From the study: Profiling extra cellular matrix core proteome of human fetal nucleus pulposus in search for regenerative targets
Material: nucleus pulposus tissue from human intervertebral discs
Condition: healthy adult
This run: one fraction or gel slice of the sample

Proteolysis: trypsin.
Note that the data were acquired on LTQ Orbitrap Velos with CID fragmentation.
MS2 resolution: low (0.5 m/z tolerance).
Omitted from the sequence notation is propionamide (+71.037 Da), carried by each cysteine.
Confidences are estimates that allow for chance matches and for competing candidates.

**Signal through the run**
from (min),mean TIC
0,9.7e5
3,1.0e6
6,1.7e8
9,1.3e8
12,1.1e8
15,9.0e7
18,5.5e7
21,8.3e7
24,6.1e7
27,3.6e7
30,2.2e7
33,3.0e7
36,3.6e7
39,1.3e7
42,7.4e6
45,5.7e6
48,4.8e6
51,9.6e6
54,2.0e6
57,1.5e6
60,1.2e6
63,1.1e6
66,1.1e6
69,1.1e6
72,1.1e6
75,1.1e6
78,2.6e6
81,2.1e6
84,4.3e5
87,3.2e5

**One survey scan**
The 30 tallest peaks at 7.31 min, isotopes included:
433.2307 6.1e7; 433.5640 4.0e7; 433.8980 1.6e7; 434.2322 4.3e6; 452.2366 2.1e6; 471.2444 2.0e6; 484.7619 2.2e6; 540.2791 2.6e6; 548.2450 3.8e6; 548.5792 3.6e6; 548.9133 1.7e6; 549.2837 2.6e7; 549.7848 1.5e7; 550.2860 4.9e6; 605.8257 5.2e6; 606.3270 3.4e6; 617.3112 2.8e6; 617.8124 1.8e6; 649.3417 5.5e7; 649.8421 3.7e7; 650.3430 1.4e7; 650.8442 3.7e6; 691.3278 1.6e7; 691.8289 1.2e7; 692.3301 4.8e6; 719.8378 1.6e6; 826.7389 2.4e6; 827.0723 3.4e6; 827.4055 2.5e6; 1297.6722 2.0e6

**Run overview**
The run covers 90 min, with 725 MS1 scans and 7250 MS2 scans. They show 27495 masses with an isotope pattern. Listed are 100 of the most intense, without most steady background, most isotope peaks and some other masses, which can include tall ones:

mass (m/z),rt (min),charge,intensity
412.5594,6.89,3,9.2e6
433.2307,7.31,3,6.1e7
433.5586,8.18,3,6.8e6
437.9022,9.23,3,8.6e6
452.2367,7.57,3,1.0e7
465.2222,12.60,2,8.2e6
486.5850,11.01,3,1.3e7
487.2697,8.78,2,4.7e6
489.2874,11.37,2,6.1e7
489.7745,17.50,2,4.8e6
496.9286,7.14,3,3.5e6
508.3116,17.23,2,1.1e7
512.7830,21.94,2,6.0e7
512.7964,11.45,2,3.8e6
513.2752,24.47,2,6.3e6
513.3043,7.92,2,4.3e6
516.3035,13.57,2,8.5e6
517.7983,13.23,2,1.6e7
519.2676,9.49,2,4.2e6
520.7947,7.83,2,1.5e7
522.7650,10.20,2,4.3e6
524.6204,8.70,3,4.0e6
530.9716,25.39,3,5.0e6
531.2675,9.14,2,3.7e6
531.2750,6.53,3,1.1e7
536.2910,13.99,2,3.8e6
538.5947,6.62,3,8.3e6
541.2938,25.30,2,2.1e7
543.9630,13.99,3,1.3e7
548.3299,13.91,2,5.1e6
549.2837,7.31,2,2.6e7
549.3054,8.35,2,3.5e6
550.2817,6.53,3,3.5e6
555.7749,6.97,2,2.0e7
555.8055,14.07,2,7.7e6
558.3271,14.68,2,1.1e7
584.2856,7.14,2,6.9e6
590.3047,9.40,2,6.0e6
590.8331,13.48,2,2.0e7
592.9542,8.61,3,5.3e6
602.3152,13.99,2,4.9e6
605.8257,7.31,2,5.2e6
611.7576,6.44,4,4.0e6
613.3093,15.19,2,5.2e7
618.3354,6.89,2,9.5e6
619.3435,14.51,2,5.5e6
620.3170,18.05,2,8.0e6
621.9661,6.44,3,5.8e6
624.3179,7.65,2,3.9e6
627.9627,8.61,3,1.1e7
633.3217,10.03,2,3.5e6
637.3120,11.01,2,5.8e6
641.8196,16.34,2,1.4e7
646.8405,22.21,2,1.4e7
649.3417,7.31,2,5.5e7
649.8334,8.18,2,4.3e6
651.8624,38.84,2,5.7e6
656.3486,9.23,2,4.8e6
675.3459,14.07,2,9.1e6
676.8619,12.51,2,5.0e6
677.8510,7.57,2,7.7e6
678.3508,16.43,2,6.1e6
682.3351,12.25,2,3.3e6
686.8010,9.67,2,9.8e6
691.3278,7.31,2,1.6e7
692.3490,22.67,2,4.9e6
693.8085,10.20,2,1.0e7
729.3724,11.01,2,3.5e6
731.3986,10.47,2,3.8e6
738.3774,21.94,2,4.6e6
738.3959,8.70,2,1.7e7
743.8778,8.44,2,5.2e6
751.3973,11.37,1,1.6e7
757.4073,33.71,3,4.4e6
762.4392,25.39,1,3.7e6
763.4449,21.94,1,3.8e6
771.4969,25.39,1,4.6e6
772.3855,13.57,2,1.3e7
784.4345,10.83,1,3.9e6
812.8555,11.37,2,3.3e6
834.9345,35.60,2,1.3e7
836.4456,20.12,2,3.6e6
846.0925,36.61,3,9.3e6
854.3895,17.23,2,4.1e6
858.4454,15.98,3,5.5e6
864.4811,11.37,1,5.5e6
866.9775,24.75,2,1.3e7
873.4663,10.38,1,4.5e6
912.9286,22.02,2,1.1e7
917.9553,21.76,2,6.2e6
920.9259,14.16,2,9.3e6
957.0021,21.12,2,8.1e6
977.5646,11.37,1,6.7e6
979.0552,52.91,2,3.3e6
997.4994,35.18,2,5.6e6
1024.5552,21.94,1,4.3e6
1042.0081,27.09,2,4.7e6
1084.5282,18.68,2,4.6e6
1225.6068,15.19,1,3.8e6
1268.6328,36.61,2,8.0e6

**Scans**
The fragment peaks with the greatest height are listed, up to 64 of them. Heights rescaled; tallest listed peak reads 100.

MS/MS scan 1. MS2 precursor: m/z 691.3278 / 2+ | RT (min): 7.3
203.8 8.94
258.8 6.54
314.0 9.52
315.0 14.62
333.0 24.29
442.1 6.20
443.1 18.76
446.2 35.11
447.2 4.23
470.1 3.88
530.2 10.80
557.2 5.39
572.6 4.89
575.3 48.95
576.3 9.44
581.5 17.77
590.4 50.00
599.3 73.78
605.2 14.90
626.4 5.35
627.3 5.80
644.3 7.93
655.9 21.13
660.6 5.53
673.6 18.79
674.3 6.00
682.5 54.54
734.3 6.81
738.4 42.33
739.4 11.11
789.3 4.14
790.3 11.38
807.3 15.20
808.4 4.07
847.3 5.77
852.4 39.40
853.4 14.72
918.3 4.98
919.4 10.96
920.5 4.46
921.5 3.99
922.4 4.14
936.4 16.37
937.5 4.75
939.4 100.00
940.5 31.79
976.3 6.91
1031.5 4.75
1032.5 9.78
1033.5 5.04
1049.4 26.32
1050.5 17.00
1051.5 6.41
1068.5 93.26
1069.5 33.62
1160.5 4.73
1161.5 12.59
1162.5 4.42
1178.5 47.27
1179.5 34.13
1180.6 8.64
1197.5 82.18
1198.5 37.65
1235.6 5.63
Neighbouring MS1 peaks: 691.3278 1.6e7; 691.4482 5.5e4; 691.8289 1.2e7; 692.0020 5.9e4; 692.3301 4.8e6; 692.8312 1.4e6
Call: ALEESNYELEGK
Posterior probability: 0.99
Assignments:
mz,ion
333.0,y(3)+
443.1,b(4)+
446.2,y(4)+
447.2,y(4)+ 13C
530.2,b(5)+
557.2,y(5)-H2O+
575.3,y(5)+
576.3,y(5)+ 13C
599.3,y(10)++
626.4,b(6)-H2O+
627.3,b(6)-NH3+
644.3,b(6)+
655.9,y(11)++
682.5,prec-H2O++
738.4,y(6)+
739.4,y(6)+ 13C
789.3,b(7)-H2O+
790.3,b(7)-NH3+
807.3,b(7)+
808.4,b(7)+ 13C
852.4,y(7)+
853.4,y(7)+ 13C
918.3,b(8)-H2O+
919.4,b(8)-NH3+
920.5,b(8)-NH3+ 13C
922.4,y(8)-NH3+
936.4,b(8)+
937.5,b(8)+ 13C
939.4,y(8)+
940.5,y(8)+ 13C
1031.5,b(9)-H2O+
1032.5,b(9)-NH3+
1033.5,b(9)-NH3+ 13C
1049.4,b(9)+
1068.5,y(9)+
1069.5,y(9)+ 13C
1160.5,b(10)-H2O+
1161.5,b(10)-NH3+
1162.5,b(10)-NH3+ 13C
1178.5,b(10)+
1179.5,b(10)+ 13C
1197.5,y(10)+
1198.5,y(10)+ 13C
1235.6,b(11)+

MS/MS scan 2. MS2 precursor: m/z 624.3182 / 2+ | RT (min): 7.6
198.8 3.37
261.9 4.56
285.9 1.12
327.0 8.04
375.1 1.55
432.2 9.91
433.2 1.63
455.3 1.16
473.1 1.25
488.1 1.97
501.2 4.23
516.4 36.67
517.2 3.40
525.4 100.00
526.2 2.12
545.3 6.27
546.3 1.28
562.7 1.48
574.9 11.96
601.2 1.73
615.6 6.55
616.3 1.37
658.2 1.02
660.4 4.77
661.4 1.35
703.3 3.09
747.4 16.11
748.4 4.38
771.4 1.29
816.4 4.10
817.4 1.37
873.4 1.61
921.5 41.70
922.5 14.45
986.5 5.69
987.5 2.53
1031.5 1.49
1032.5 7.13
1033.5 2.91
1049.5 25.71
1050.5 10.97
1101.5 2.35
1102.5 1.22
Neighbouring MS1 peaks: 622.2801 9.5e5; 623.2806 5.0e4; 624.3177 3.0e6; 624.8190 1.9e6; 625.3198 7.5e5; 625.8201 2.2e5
Call: VVQCSDLGLDK
Posterior probability: 0.99
Assignments:
mz,ion
327.0,b(3)+
432.2,y(4)+
433.2,y(4)+ 13C
501.2,b(4)+
516.4,y(9)-H2O++
525.4,y(9)++
545.3,y(5)+
546.3,y(5)+ 13C
574.9,y(10)++
660.4,y(6)+
661.4,y(6)+ 13C
703.3,b(6)+
747.4,y(7)+
748.4,y(7)+ 13C
816.4,b(7)+
817.4,b(7)+ 13C
873.4,b(8)+
921.5,y(8)+
922.5,y(8)+ 13C
986.5,b(9)+
987.5,b(9)+ 13C
1032.5,y(9)-NH3+
1033.5,y(9)-NH3+ 13C
1049.5,y(9)+
1050.5,y(9)+ 13C
1101.5,b(10)+
1102.5,b(10)+ 13C

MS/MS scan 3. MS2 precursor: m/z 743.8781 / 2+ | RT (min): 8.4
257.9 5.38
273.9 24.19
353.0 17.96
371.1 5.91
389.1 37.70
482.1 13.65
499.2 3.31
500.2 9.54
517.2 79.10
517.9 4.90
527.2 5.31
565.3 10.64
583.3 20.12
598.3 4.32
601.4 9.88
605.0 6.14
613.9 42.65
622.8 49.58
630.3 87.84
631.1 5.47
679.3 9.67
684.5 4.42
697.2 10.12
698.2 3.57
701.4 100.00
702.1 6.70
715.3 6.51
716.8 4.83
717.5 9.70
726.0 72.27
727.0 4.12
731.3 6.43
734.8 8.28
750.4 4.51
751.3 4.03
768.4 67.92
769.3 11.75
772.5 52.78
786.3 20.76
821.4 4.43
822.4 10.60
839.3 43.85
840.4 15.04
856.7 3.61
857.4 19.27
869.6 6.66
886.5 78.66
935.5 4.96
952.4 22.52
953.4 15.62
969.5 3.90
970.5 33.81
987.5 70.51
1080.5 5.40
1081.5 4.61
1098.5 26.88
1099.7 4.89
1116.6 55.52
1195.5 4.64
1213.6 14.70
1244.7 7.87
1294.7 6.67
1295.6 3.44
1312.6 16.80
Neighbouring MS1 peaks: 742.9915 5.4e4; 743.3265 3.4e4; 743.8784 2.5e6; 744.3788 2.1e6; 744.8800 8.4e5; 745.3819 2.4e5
Call: ELQETNAALQDVR
Posterior probability: 0.99
Assignments:
mz,ion
389.1,y(3)+
482.1,b(4)-H2O+
499.2,y(4)-H2O+
500.2,b(4)+
517.2,y(4)+
583.3,b(5)-H2O+
601.4,b(5)+
622.8,y(11)++
630.3,y(5)+
679.3,y(12)++
697.2,b(6)-H2O+
701.4,y(6)+
715.3,b(6)+
734.8,prec-H2O++
768.4,b(7)-H2O+
772.5,y(7)+
786.3,b(7)+
839.3,b(8)-H2O+
840.4,b(8)-H2O+ 13C
857.4,b(8)+
869.6,y(8)-NH3+
886.5,y(8)+
952.4,b(9)-H2O+
969.5,y(9)-H2O+
970.5,b(9)+
987.5,y(9)+
1080.5,b(10)-H2O+
1098.5,b(10)+
1099.7,b(10)+ 13C
1116.6,y(10)+
1195.5,b(11)-H2O+
1213.6,b(11)+
1244.7,y(11)+
1294.7,b(12)-H2O+
1312.6,b(12)+

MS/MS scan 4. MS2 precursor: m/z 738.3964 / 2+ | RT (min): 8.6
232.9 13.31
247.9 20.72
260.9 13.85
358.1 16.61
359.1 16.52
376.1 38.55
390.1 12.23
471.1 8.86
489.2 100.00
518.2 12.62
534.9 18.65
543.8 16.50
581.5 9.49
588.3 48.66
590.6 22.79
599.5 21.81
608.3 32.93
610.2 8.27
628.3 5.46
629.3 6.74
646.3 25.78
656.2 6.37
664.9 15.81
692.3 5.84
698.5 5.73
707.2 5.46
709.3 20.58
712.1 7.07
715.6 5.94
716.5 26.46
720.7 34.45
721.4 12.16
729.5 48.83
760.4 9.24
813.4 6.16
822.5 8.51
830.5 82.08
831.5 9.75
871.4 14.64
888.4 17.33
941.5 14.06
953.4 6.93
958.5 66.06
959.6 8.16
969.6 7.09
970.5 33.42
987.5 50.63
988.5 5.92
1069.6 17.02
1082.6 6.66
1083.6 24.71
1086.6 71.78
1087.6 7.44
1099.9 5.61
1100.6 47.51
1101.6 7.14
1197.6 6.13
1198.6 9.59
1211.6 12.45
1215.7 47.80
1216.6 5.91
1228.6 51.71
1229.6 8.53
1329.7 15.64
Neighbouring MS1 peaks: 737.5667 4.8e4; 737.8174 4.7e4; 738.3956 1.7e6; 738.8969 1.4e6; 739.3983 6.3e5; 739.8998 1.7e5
Call: FLEQQNQVLQTK
Posterior probability: 0.99
Assignments:
mz,ion
376.1,y(3)+
390.1,b(3)+
489.2,y(4)+
518.2,b(4)+
534.9,y(9)-H2O++
543.8,y(9)++
588.3,y(5)+
599.5,y(10)-H2O++
608.3,y(10)++
628.3,b(5)-H2O+
629.3,b(5)-NH3+
646.3,b(5)+
664.9,y(11)++
698.5,y(6)-H2O+
716.5,y(6)+
729.5,prec-H2O++
760.4,b(6)+
813.4,y(7)-NH3+
830.5,y(7)+
831.5,y(7)+ 13C
871.4,b(7)-NH3+
888.4,b(7)+
941.5,y(8)-NH3+
958.5,y(8)+
959.6,y(8)+ 13C
969.6,b(8)-H2O+
970.5,b(8)-NH3+
987.5,b(8)+
988.5,b(8)+ 13C
1069.6,y(9)-NH3+
1082.6,b(9)-H2O+
1083.6,b(9)-NH3+
1086.6,y(9)+
1087.6,y(9)+ 13C
1100.6,b(9)+
1101.6,b(9)+ 13C
1197.6,y(10)-H2O+
1198.6,y(10)-NH3+
1211.6,b(10)-NH3+
1215.7,y(10)+
1216.6,y(10)+ 13C
1228.6,b(10)+
1229.6,b(10)+ 13C
1329.7,b(11)+

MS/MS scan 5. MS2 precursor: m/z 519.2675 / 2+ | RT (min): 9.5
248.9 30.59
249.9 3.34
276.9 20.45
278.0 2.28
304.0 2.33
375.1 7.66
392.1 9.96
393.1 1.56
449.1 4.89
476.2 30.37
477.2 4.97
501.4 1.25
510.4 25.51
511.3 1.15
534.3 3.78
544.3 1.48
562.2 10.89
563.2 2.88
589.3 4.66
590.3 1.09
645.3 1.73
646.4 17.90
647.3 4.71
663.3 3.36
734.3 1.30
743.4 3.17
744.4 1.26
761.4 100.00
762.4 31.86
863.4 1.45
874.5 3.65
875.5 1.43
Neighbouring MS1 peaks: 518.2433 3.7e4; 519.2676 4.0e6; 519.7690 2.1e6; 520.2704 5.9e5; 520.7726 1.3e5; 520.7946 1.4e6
Call: YLDGLTAER
Posterior probability: 0.99
Assignments:
mz,ion
248.9,a(2)+
276.9,b(2)+
304.0,y(2)+
375.1,y(3)+
392.1,b(3)+
393.1,b(3)+ 13C
449.1,b(4)+
476.2,y(4)+
477.2,y(4)+ 13C
510.4,prec-H2O++
534.3,a(5)+
562.2,b(5)+
563.2,b(5)+ 13C
589.3,y(5)+
590.3,y(5)+ 13C
645.3,b(6)-H2O+
646.4,y(6)+
647.3,y(6)+ 13C
663.3,b(6)+
734.3,b(7)+
743.4,y(7)-H2O+
761.4,y(7)+
762.4,y(7)+ 13C
863.4,b(8)+
874.5,y(8)+
875.5,y(8)+ 13C

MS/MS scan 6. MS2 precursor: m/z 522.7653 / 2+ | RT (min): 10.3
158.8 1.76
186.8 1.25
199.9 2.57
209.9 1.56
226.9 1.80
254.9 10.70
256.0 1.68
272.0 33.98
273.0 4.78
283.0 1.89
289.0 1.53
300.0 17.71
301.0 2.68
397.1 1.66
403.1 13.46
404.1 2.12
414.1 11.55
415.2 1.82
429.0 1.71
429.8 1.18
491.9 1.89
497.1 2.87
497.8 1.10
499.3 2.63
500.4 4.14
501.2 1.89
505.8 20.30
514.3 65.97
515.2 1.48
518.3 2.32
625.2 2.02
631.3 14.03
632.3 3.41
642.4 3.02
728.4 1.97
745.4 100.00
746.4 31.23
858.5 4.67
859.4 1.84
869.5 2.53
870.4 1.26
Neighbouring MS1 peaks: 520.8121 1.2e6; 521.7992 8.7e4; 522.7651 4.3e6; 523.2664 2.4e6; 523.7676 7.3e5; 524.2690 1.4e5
Call: WINLDNNR
Posterior probability: 0.99
Assignments:
mz,ion
403.1,y(3)+
404.1,y(3)+ 13C
414.1,b(3)+
415.2,b(3)+ 13C
499.3,a(4)+
500.4,y(4)-H2O+
518.3,y(4)+
625.2,b(5)-NH3+
631.3,y(5)+
632.3,y(5)+ 13C
642.4,b(5)+
745.4,y(6)+
746.4,y(6)+ 13C
858.5,y(7)+
859.4,y(7)+ 13C

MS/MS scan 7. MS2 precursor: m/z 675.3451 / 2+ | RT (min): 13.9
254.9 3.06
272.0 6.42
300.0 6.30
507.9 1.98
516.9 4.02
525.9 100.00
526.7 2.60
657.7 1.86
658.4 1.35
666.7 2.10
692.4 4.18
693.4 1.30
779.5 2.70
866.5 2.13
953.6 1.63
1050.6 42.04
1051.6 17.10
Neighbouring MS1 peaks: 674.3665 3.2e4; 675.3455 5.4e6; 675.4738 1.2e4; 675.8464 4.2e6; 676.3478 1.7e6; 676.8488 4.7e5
Call: WLPSSSPVTGYR
Posterior probability: 0.90
Assignments:
mz,ion
516.9,y(10)-H2O++
525.9,y(10)++
658.4,b(6)+
692.4,y(6)+
693.4,y(6)+ 13C
779.5,y(7)+
866.5,y(8)+
953.6,y(9)+
1050.6,y(10)+
1051.6,y(10)+ 13C

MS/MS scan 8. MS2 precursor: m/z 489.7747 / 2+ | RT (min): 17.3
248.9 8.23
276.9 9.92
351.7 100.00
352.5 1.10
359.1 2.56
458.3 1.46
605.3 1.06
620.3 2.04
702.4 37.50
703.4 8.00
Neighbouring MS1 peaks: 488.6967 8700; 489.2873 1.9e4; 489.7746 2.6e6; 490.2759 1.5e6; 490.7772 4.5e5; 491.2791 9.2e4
Call: YLPFVPSR
Posterior probability: 0.99
Assignments:
mz,ion
276.9,b(2)+
351.7,y(6)++
359.1,y(3)+
458.3,y(4)+
605.3,y(5)+
620.3,b(5)+
702.4,y(6)+
703.4,y(6)+ 13C

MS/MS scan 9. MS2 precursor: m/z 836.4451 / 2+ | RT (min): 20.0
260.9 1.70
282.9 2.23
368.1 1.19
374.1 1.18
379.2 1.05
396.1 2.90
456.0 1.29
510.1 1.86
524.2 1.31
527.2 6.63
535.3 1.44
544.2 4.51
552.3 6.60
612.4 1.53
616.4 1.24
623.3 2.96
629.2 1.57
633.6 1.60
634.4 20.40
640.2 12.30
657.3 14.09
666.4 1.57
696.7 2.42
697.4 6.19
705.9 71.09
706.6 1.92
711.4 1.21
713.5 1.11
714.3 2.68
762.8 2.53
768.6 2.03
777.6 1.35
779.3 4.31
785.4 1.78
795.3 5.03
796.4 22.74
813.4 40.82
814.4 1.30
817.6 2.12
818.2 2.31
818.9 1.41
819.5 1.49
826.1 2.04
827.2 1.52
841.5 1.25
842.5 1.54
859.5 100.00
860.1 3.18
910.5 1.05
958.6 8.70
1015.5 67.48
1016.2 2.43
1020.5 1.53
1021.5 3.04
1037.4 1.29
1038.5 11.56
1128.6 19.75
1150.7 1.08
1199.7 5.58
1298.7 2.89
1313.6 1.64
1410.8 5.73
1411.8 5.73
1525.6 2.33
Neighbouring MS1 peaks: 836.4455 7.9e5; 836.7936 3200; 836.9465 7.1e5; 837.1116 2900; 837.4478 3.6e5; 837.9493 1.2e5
Call: FNPNAIGVPQPYLNK
Posterior probability: 0.99
Assignments:
mz,ion
527.2,b(5)-NH3+
544.2,b(5)+
634.4,y(5)+
640.2,b(6)-NH3+
657.3,b(6)+
697.4,b(7)-NH3+
705.9,y(13)++
714.3,b(7)+
795.3,b(8)-H2O+
796.4,b(8)-NH3+
813.4,b(8)+
814.4,b(8)+ 13C
859.5,y(7)+
910.5,b(9)+
958.6,y(8)+
1015.5,y(9)+
1021.5,b(10)-NH3+
1038.5,b(10)+
1128.6,y(10)+
1199.7,y(11)+
1298.7,b(12)+
1410.8,y(13)+
1411.8,b(13)+

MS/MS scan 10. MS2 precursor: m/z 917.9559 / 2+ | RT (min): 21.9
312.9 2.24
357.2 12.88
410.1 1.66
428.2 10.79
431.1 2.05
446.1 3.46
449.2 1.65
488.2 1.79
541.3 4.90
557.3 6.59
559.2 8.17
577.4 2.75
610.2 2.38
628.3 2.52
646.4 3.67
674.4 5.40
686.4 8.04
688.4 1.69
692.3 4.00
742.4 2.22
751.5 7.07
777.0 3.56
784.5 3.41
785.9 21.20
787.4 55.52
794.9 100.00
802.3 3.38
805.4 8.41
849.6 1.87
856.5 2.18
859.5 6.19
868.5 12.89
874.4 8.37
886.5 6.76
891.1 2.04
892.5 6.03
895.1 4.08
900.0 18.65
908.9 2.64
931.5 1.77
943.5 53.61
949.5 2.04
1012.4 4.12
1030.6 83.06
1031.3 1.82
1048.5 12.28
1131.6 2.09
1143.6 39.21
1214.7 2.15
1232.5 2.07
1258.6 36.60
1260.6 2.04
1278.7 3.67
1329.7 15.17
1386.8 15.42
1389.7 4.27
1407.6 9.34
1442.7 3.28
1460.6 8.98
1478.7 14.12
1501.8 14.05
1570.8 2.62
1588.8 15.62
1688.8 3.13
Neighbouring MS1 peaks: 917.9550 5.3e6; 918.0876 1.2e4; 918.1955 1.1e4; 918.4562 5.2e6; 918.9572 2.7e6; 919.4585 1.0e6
Call: VFSN[+0.9840]GADLSGVTEEAPLK
Posterior probability: 0.99
Assignments:
mz,ion
357.2,y(3)+
428.2,y(4)+
431.1,b(4)-H2O+
449.2,b(4)+
488.2,b(5)-H2O+
557.3,y(5)+
559.2,b(6)-H2O+
577.4,b(6)+
674.4,b(7)-H2O+
686.4,y(6)+
692.3,b(7)+
742.4,y(15)-H2O++
751.5,y(15)++
785.9,y(16)-H2O++
787.4,y(7)+
794.9,y(16)++
805.4,b(8)+
859.5,y(17)-H2O++
868.5,y(8)-H2O+ or y(17)++
874.4,b(9)-H2O+
886.5,y(8)+
892.5,b(9)+
908.9,prec-H2O++
931.5,b(10)-H2O+
943.5,y(9)+
949.5,b(10)+
1030.6,y(10)+
1048.5,b(11)+
1131.6,b(12)-H2O+
1143.6,y(11)+
1258.6,y(12)+
1260.6,b(13)-H2O+
1278.7,b(13)+
1329.7,y(13)+
1386.8,y(14)+
1389.7,b(14)-H2O+
1407.6,b(14)+
1460.6,b(15)-H2O+
1478.7,b(15)+
1501.8,y(15)+
1570.8,y(16)-H2O+
1588.8,y(16)+
1688.8,b(17)+

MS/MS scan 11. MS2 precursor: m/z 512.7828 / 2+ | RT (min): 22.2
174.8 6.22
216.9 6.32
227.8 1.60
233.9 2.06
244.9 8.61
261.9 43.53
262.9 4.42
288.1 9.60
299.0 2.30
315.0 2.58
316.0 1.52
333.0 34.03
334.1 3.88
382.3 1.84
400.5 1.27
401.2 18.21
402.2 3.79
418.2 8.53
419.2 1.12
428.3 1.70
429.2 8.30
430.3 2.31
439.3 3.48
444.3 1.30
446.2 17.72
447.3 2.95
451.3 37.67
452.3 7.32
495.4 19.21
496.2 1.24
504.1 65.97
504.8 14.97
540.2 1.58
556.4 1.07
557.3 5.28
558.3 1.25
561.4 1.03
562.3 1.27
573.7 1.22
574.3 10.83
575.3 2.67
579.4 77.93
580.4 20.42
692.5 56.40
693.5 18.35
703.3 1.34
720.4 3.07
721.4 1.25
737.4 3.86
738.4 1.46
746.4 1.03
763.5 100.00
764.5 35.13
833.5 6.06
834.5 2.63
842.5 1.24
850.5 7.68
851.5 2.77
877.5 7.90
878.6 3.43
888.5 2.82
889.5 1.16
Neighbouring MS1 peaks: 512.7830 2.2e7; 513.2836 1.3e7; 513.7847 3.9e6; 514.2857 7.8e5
Call: FNALQYLR
Posterior probability: 0.99
Assignments:
mz,ion
244.9,b(2)-NH3+
261.9,b(2)+
288.1,y(2)+
315.0,b(3)-H2O+
333.0,b(3)+
418.2,a(4)+
429.2,b(4)-NH3+
430.3,b(4)-NH3+ 13C
439.3,y(7)++
446.2,b(4)+
447.3,b(4)+ 13C
451.3,y(3)+
452.3,y(3)+ 13C
504.1,prec-H2O++
557.3,b(5)-NH3+
558.3,b(5)-NH3+ 13C
574.3,b(5)+
575.3,b(5)+ 13C
579.4,y(4)+
580.4,y(4)+ 13C
692.5,y(5)+
693.5,y(5)+ 13C
720.4,b(6)-NH3+
721.4,b(6)-NH3+ 13C
737.4,b(6)+
738.4,b(6)+ 13C
763.5,y(6)+
764.5,y(6)+ 13C
833.5,b(7)-NH3+
834.5,b(7)-NH3+ 13C
850.5,b(7)+
851.5,b(7)+ 13C
877.5,y(7)+
878.6,y(7)+ 13C

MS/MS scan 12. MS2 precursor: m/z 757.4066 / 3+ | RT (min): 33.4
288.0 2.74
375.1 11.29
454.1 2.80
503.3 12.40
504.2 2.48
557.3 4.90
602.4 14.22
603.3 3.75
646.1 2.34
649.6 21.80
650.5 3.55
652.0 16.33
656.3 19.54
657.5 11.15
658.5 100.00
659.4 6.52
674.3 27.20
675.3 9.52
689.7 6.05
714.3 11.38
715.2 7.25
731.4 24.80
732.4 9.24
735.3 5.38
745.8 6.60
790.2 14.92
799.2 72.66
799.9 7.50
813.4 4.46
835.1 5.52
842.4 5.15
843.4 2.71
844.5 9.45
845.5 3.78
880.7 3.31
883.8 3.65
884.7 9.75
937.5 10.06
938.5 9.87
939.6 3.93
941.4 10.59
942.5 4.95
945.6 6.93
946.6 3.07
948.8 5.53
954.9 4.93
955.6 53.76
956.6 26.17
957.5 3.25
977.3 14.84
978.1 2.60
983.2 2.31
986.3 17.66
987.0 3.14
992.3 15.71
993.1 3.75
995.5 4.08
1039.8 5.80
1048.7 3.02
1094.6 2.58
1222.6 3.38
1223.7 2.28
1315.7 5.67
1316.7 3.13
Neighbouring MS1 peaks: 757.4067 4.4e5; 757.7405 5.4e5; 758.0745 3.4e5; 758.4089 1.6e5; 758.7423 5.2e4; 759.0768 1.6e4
Call: VSLPNYPAIPSDATLEVQSLR
Posterior probability: 0.99
Assignments:
mz,ion
375.1,y(3)+
503.3,y(4)+
504.2,y(4)+ 13C
602.4,y(5)+
603.3,y(5)+ 13C
649.6,y(12)-H2O++
656.3,b(6)-H2O+
658.5,y(12)++
674.3,b(6)+
675.3,b(6)+ 13C
731.4,y(6)+
732.4,y(6)+ 13C
799.2,y(15)++
835.1,b(16)++
842.4,b(8)+
843.4,b(8)+ 13C
844.5,y(7)+
845.5,y(7)+ 13C
884.7,b(17)++
937.5,y(17)++ or b(9)-H2O+
945.6,y(8)+
946.6,y(8)+ 13C
955.6,b(9)+
956.6,b(9)+ 13C
986.3,y(18)++
992.3,b(19)++
1048.7,b(20)++
1315.7,y(12)+
1316.7,y(12)+ 13C

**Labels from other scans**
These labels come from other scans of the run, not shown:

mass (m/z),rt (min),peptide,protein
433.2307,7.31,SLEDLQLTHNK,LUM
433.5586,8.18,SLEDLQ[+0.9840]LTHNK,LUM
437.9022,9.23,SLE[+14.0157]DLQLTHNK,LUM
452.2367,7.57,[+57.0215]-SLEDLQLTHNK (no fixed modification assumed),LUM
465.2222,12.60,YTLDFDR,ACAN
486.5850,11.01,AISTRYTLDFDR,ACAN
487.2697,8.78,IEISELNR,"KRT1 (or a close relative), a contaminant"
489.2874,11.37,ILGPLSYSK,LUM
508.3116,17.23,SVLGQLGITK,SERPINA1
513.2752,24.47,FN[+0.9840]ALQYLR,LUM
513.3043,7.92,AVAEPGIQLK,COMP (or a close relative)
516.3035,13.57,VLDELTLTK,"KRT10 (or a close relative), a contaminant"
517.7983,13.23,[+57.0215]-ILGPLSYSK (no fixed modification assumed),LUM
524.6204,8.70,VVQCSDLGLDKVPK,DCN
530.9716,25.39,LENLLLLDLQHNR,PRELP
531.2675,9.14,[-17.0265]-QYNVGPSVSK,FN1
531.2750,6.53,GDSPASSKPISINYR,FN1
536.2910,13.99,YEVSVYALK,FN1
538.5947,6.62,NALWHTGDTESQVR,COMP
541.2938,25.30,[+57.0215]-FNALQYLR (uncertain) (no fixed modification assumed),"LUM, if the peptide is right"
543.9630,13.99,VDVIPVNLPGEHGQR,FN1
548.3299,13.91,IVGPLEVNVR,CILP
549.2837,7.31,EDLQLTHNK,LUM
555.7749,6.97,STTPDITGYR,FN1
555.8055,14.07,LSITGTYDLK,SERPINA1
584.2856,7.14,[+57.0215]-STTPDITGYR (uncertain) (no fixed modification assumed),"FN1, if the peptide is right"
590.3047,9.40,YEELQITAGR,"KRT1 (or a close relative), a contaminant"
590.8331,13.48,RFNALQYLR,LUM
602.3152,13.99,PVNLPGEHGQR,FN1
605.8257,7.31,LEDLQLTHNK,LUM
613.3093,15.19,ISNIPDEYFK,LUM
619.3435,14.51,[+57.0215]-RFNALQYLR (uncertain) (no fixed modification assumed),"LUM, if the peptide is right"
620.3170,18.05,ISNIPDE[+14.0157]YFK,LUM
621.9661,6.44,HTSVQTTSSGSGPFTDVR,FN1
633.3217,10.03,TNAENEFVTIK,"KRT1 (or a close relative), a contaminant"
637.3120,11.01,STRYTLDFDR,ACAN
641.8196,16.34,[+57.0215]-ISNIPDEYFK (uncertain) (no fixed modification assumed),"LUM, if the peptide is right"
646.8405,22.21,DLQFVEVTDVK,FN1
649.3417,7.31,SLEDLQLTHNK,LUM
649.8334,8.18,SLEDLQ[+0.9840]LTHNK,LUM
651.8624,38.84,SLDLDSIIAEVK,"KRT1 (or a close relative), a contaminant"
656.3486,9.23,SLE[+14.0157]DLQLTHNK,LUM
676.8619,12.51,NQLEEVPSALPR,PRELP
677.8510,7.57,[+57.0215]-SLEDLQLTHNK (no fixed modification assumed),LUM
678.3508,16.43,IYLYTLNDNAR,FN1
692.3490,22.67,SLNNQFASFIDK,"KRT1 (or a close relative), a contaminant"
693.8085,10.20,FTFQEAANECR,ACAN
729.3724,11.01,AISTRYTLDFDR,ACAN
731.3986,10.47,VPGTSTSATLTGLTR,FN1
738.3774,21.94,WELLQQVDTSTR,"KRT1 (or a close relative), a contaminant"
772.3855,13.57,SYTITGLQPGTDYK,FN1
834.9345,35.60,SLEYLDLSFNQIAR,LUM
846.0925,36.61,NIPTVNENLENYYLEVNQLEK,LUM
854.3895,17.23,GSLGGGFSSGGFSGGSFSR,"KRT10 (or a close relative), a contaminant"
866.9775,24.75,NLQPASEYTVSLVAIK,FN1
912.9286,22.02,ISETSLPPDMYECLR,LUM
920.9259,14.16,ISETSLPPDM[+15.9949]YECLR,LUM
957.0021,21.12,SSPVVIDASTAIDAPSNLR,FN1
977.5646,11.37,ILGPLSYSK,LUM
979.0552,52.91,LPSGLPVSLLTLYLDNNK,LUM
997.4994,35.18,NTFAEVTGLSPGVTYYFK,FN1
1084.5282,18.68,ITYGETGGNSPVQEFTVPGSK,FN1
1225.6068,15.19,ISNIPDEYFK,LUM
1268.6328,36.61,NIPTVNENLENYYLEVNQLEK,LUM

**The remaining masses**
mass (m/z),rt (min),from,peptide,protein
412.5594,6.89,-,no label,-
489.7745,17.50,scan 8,YLPFVPSR,FMOD
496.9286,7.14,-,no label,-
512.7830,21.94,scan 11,FNALQYLR,LUM
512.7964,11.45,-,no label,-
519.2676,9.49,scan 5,YLDGLTAER,"KRT2 (or a close relative), a contaminant"
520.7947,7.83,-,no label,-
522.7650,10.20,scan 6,WINLDNNR,PRELP
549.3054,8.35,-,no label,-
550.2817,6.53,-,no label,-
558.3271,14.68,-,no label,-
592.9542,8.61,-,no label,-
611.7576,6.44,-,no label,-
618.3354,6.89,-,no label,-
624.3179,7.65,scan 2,VVQCSDLGLDK,DCN
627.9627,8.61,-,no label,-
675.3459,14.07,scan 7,WLPSSSPVTGYR,FN1
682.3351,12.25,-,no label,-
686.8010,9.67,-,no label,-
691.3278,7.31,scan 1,ALEESNYELEGK,"KRT10 (or a close relative), a contaminant"
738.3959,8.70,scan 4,FLEQQNQVLQTK,"KRT1 (or a close relative), a contaminant"
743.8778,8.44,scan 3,ELQETNAALQDVR,COMP
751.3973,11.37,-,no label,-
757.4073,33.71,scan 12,VSLPNYPAIPSDATLEVQSLR,ACAN
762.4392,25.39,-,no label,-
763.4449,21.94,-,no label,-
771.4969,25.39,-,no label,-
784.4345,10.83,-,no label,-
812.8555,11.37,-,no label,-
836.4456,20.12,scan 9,FNPNAIGVPQPYLNK,CILP
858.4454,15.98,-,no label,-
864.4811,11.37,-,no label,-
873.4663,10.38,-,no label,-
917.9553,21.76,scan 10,VFSN[+0.9840]GADLSGVTEEAPLK,SERPINA1
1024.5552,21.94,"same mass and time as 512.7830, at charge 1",FNALQYLR,LUM
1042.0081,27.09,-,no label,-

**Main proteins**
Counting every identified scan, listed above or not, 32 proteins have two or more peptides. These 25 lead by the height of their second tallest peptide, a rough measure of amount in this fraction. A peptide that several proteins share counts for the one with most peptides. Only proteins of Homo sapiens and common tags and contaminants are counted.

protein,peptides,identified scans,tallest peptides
"Lumican (LUM, P51884)",36,529,6.1e7 6.1e7 6.0e7
"Keratin, type I cytoskeletal 10 (KRT10, P13645), a common contaminant",16,54,1.6e7 1.6e7 8.5e6
"Fibronectin (FN1, P02751)",68,451,2.0e7 1.5e7 1.4e7
"Aggrecan core protein (ACAN, P16112)",19,107,2.0e7 1.3e7 1.0e7
"Alpha-1-antitrypsin (SERPINA1, P01009)",21,84,1.1e7 7.7e6 6.2e6
"Keratin, type II cytoskeletal 1 (KRT1, P04264), a common contaminant",20,77,1.7e7 6.0e6 5.7e6
"Cartilage oligomeric matrix protein (COMP, P49747)",21,77,8.3e6 5.2e6 4.3e6
"Prolargin (PRELP, P51888)",16,99,5.0e6 5.0e6 4.3e6
"Decorin (DCN, P07585)",13,55,1.1e7 4.0e6 3.9e6
"Cartilage intermediate layer protein 1 (CILP, O75339)",10,42,5.1e6 3.6e6 1.8e6
"Keratin, type II cytoskeletal 2 epidermal (KRT2, P35908), a common contaminant",12,45,4.2e6 3.0e6 2.8e6
"Keratin, type I cytoskeletal 9 (KRT9, P35527), a common contaminant",8,27,3.1e6 2.0e6 1.8e6
"Chondroadherin (CHAD, O15335)",6,25,2.4e6 2.0e6 1.7e6
"Target of Nesh-SH3 (ABI3BP, Q7Z7G0)",7,17,2.0e6 1.9e6 8.1e5
"Mimecan (OGN, P20774)",5,9,2.2e6 1.9e6 1.2e6
"Versican core protein (VCAN, P13611)",5,12,2.4e6 1.8e6 1.8e6
"Proteoglycan 4 (PRG4, Q92954)",11,41,1.8e6 1.7e6 7.9e5
"Fibromodulin (FMOD, Q06828)",3,22,4.8e6 1.7e6 2.1e5
"Clusterin (CLU, P10909)",6,18,2.1e6 1.7e6 1.2e6
"Trypsin (P00761, Sus scrofa), a common contaminant",4,12,2.5e6 1.5e6 5.3e5
"Albumin (ALB, P02768)",10,25,1.4e6 1.2e6 9.6e5
"Plasma protease C1 inhibitor (SERPING1, P05155)",4,11,1.4e6 7.4e5 5.8e5
"Hyaluronan and proteoglycan link protein 1 (HAPLN1, P10915)",5,9,6.5e5 5.4e5 1.3e5
Immunoglobulin gamma-1 heavy chain (P0DOX5) (or a close relative),4,8,6.9e5 5.4e5 4.0e5
"Alpha-1-antichymotrypsin (SERPINA3, P01011)",3,5,6.7e5 5.4e5 5.0e5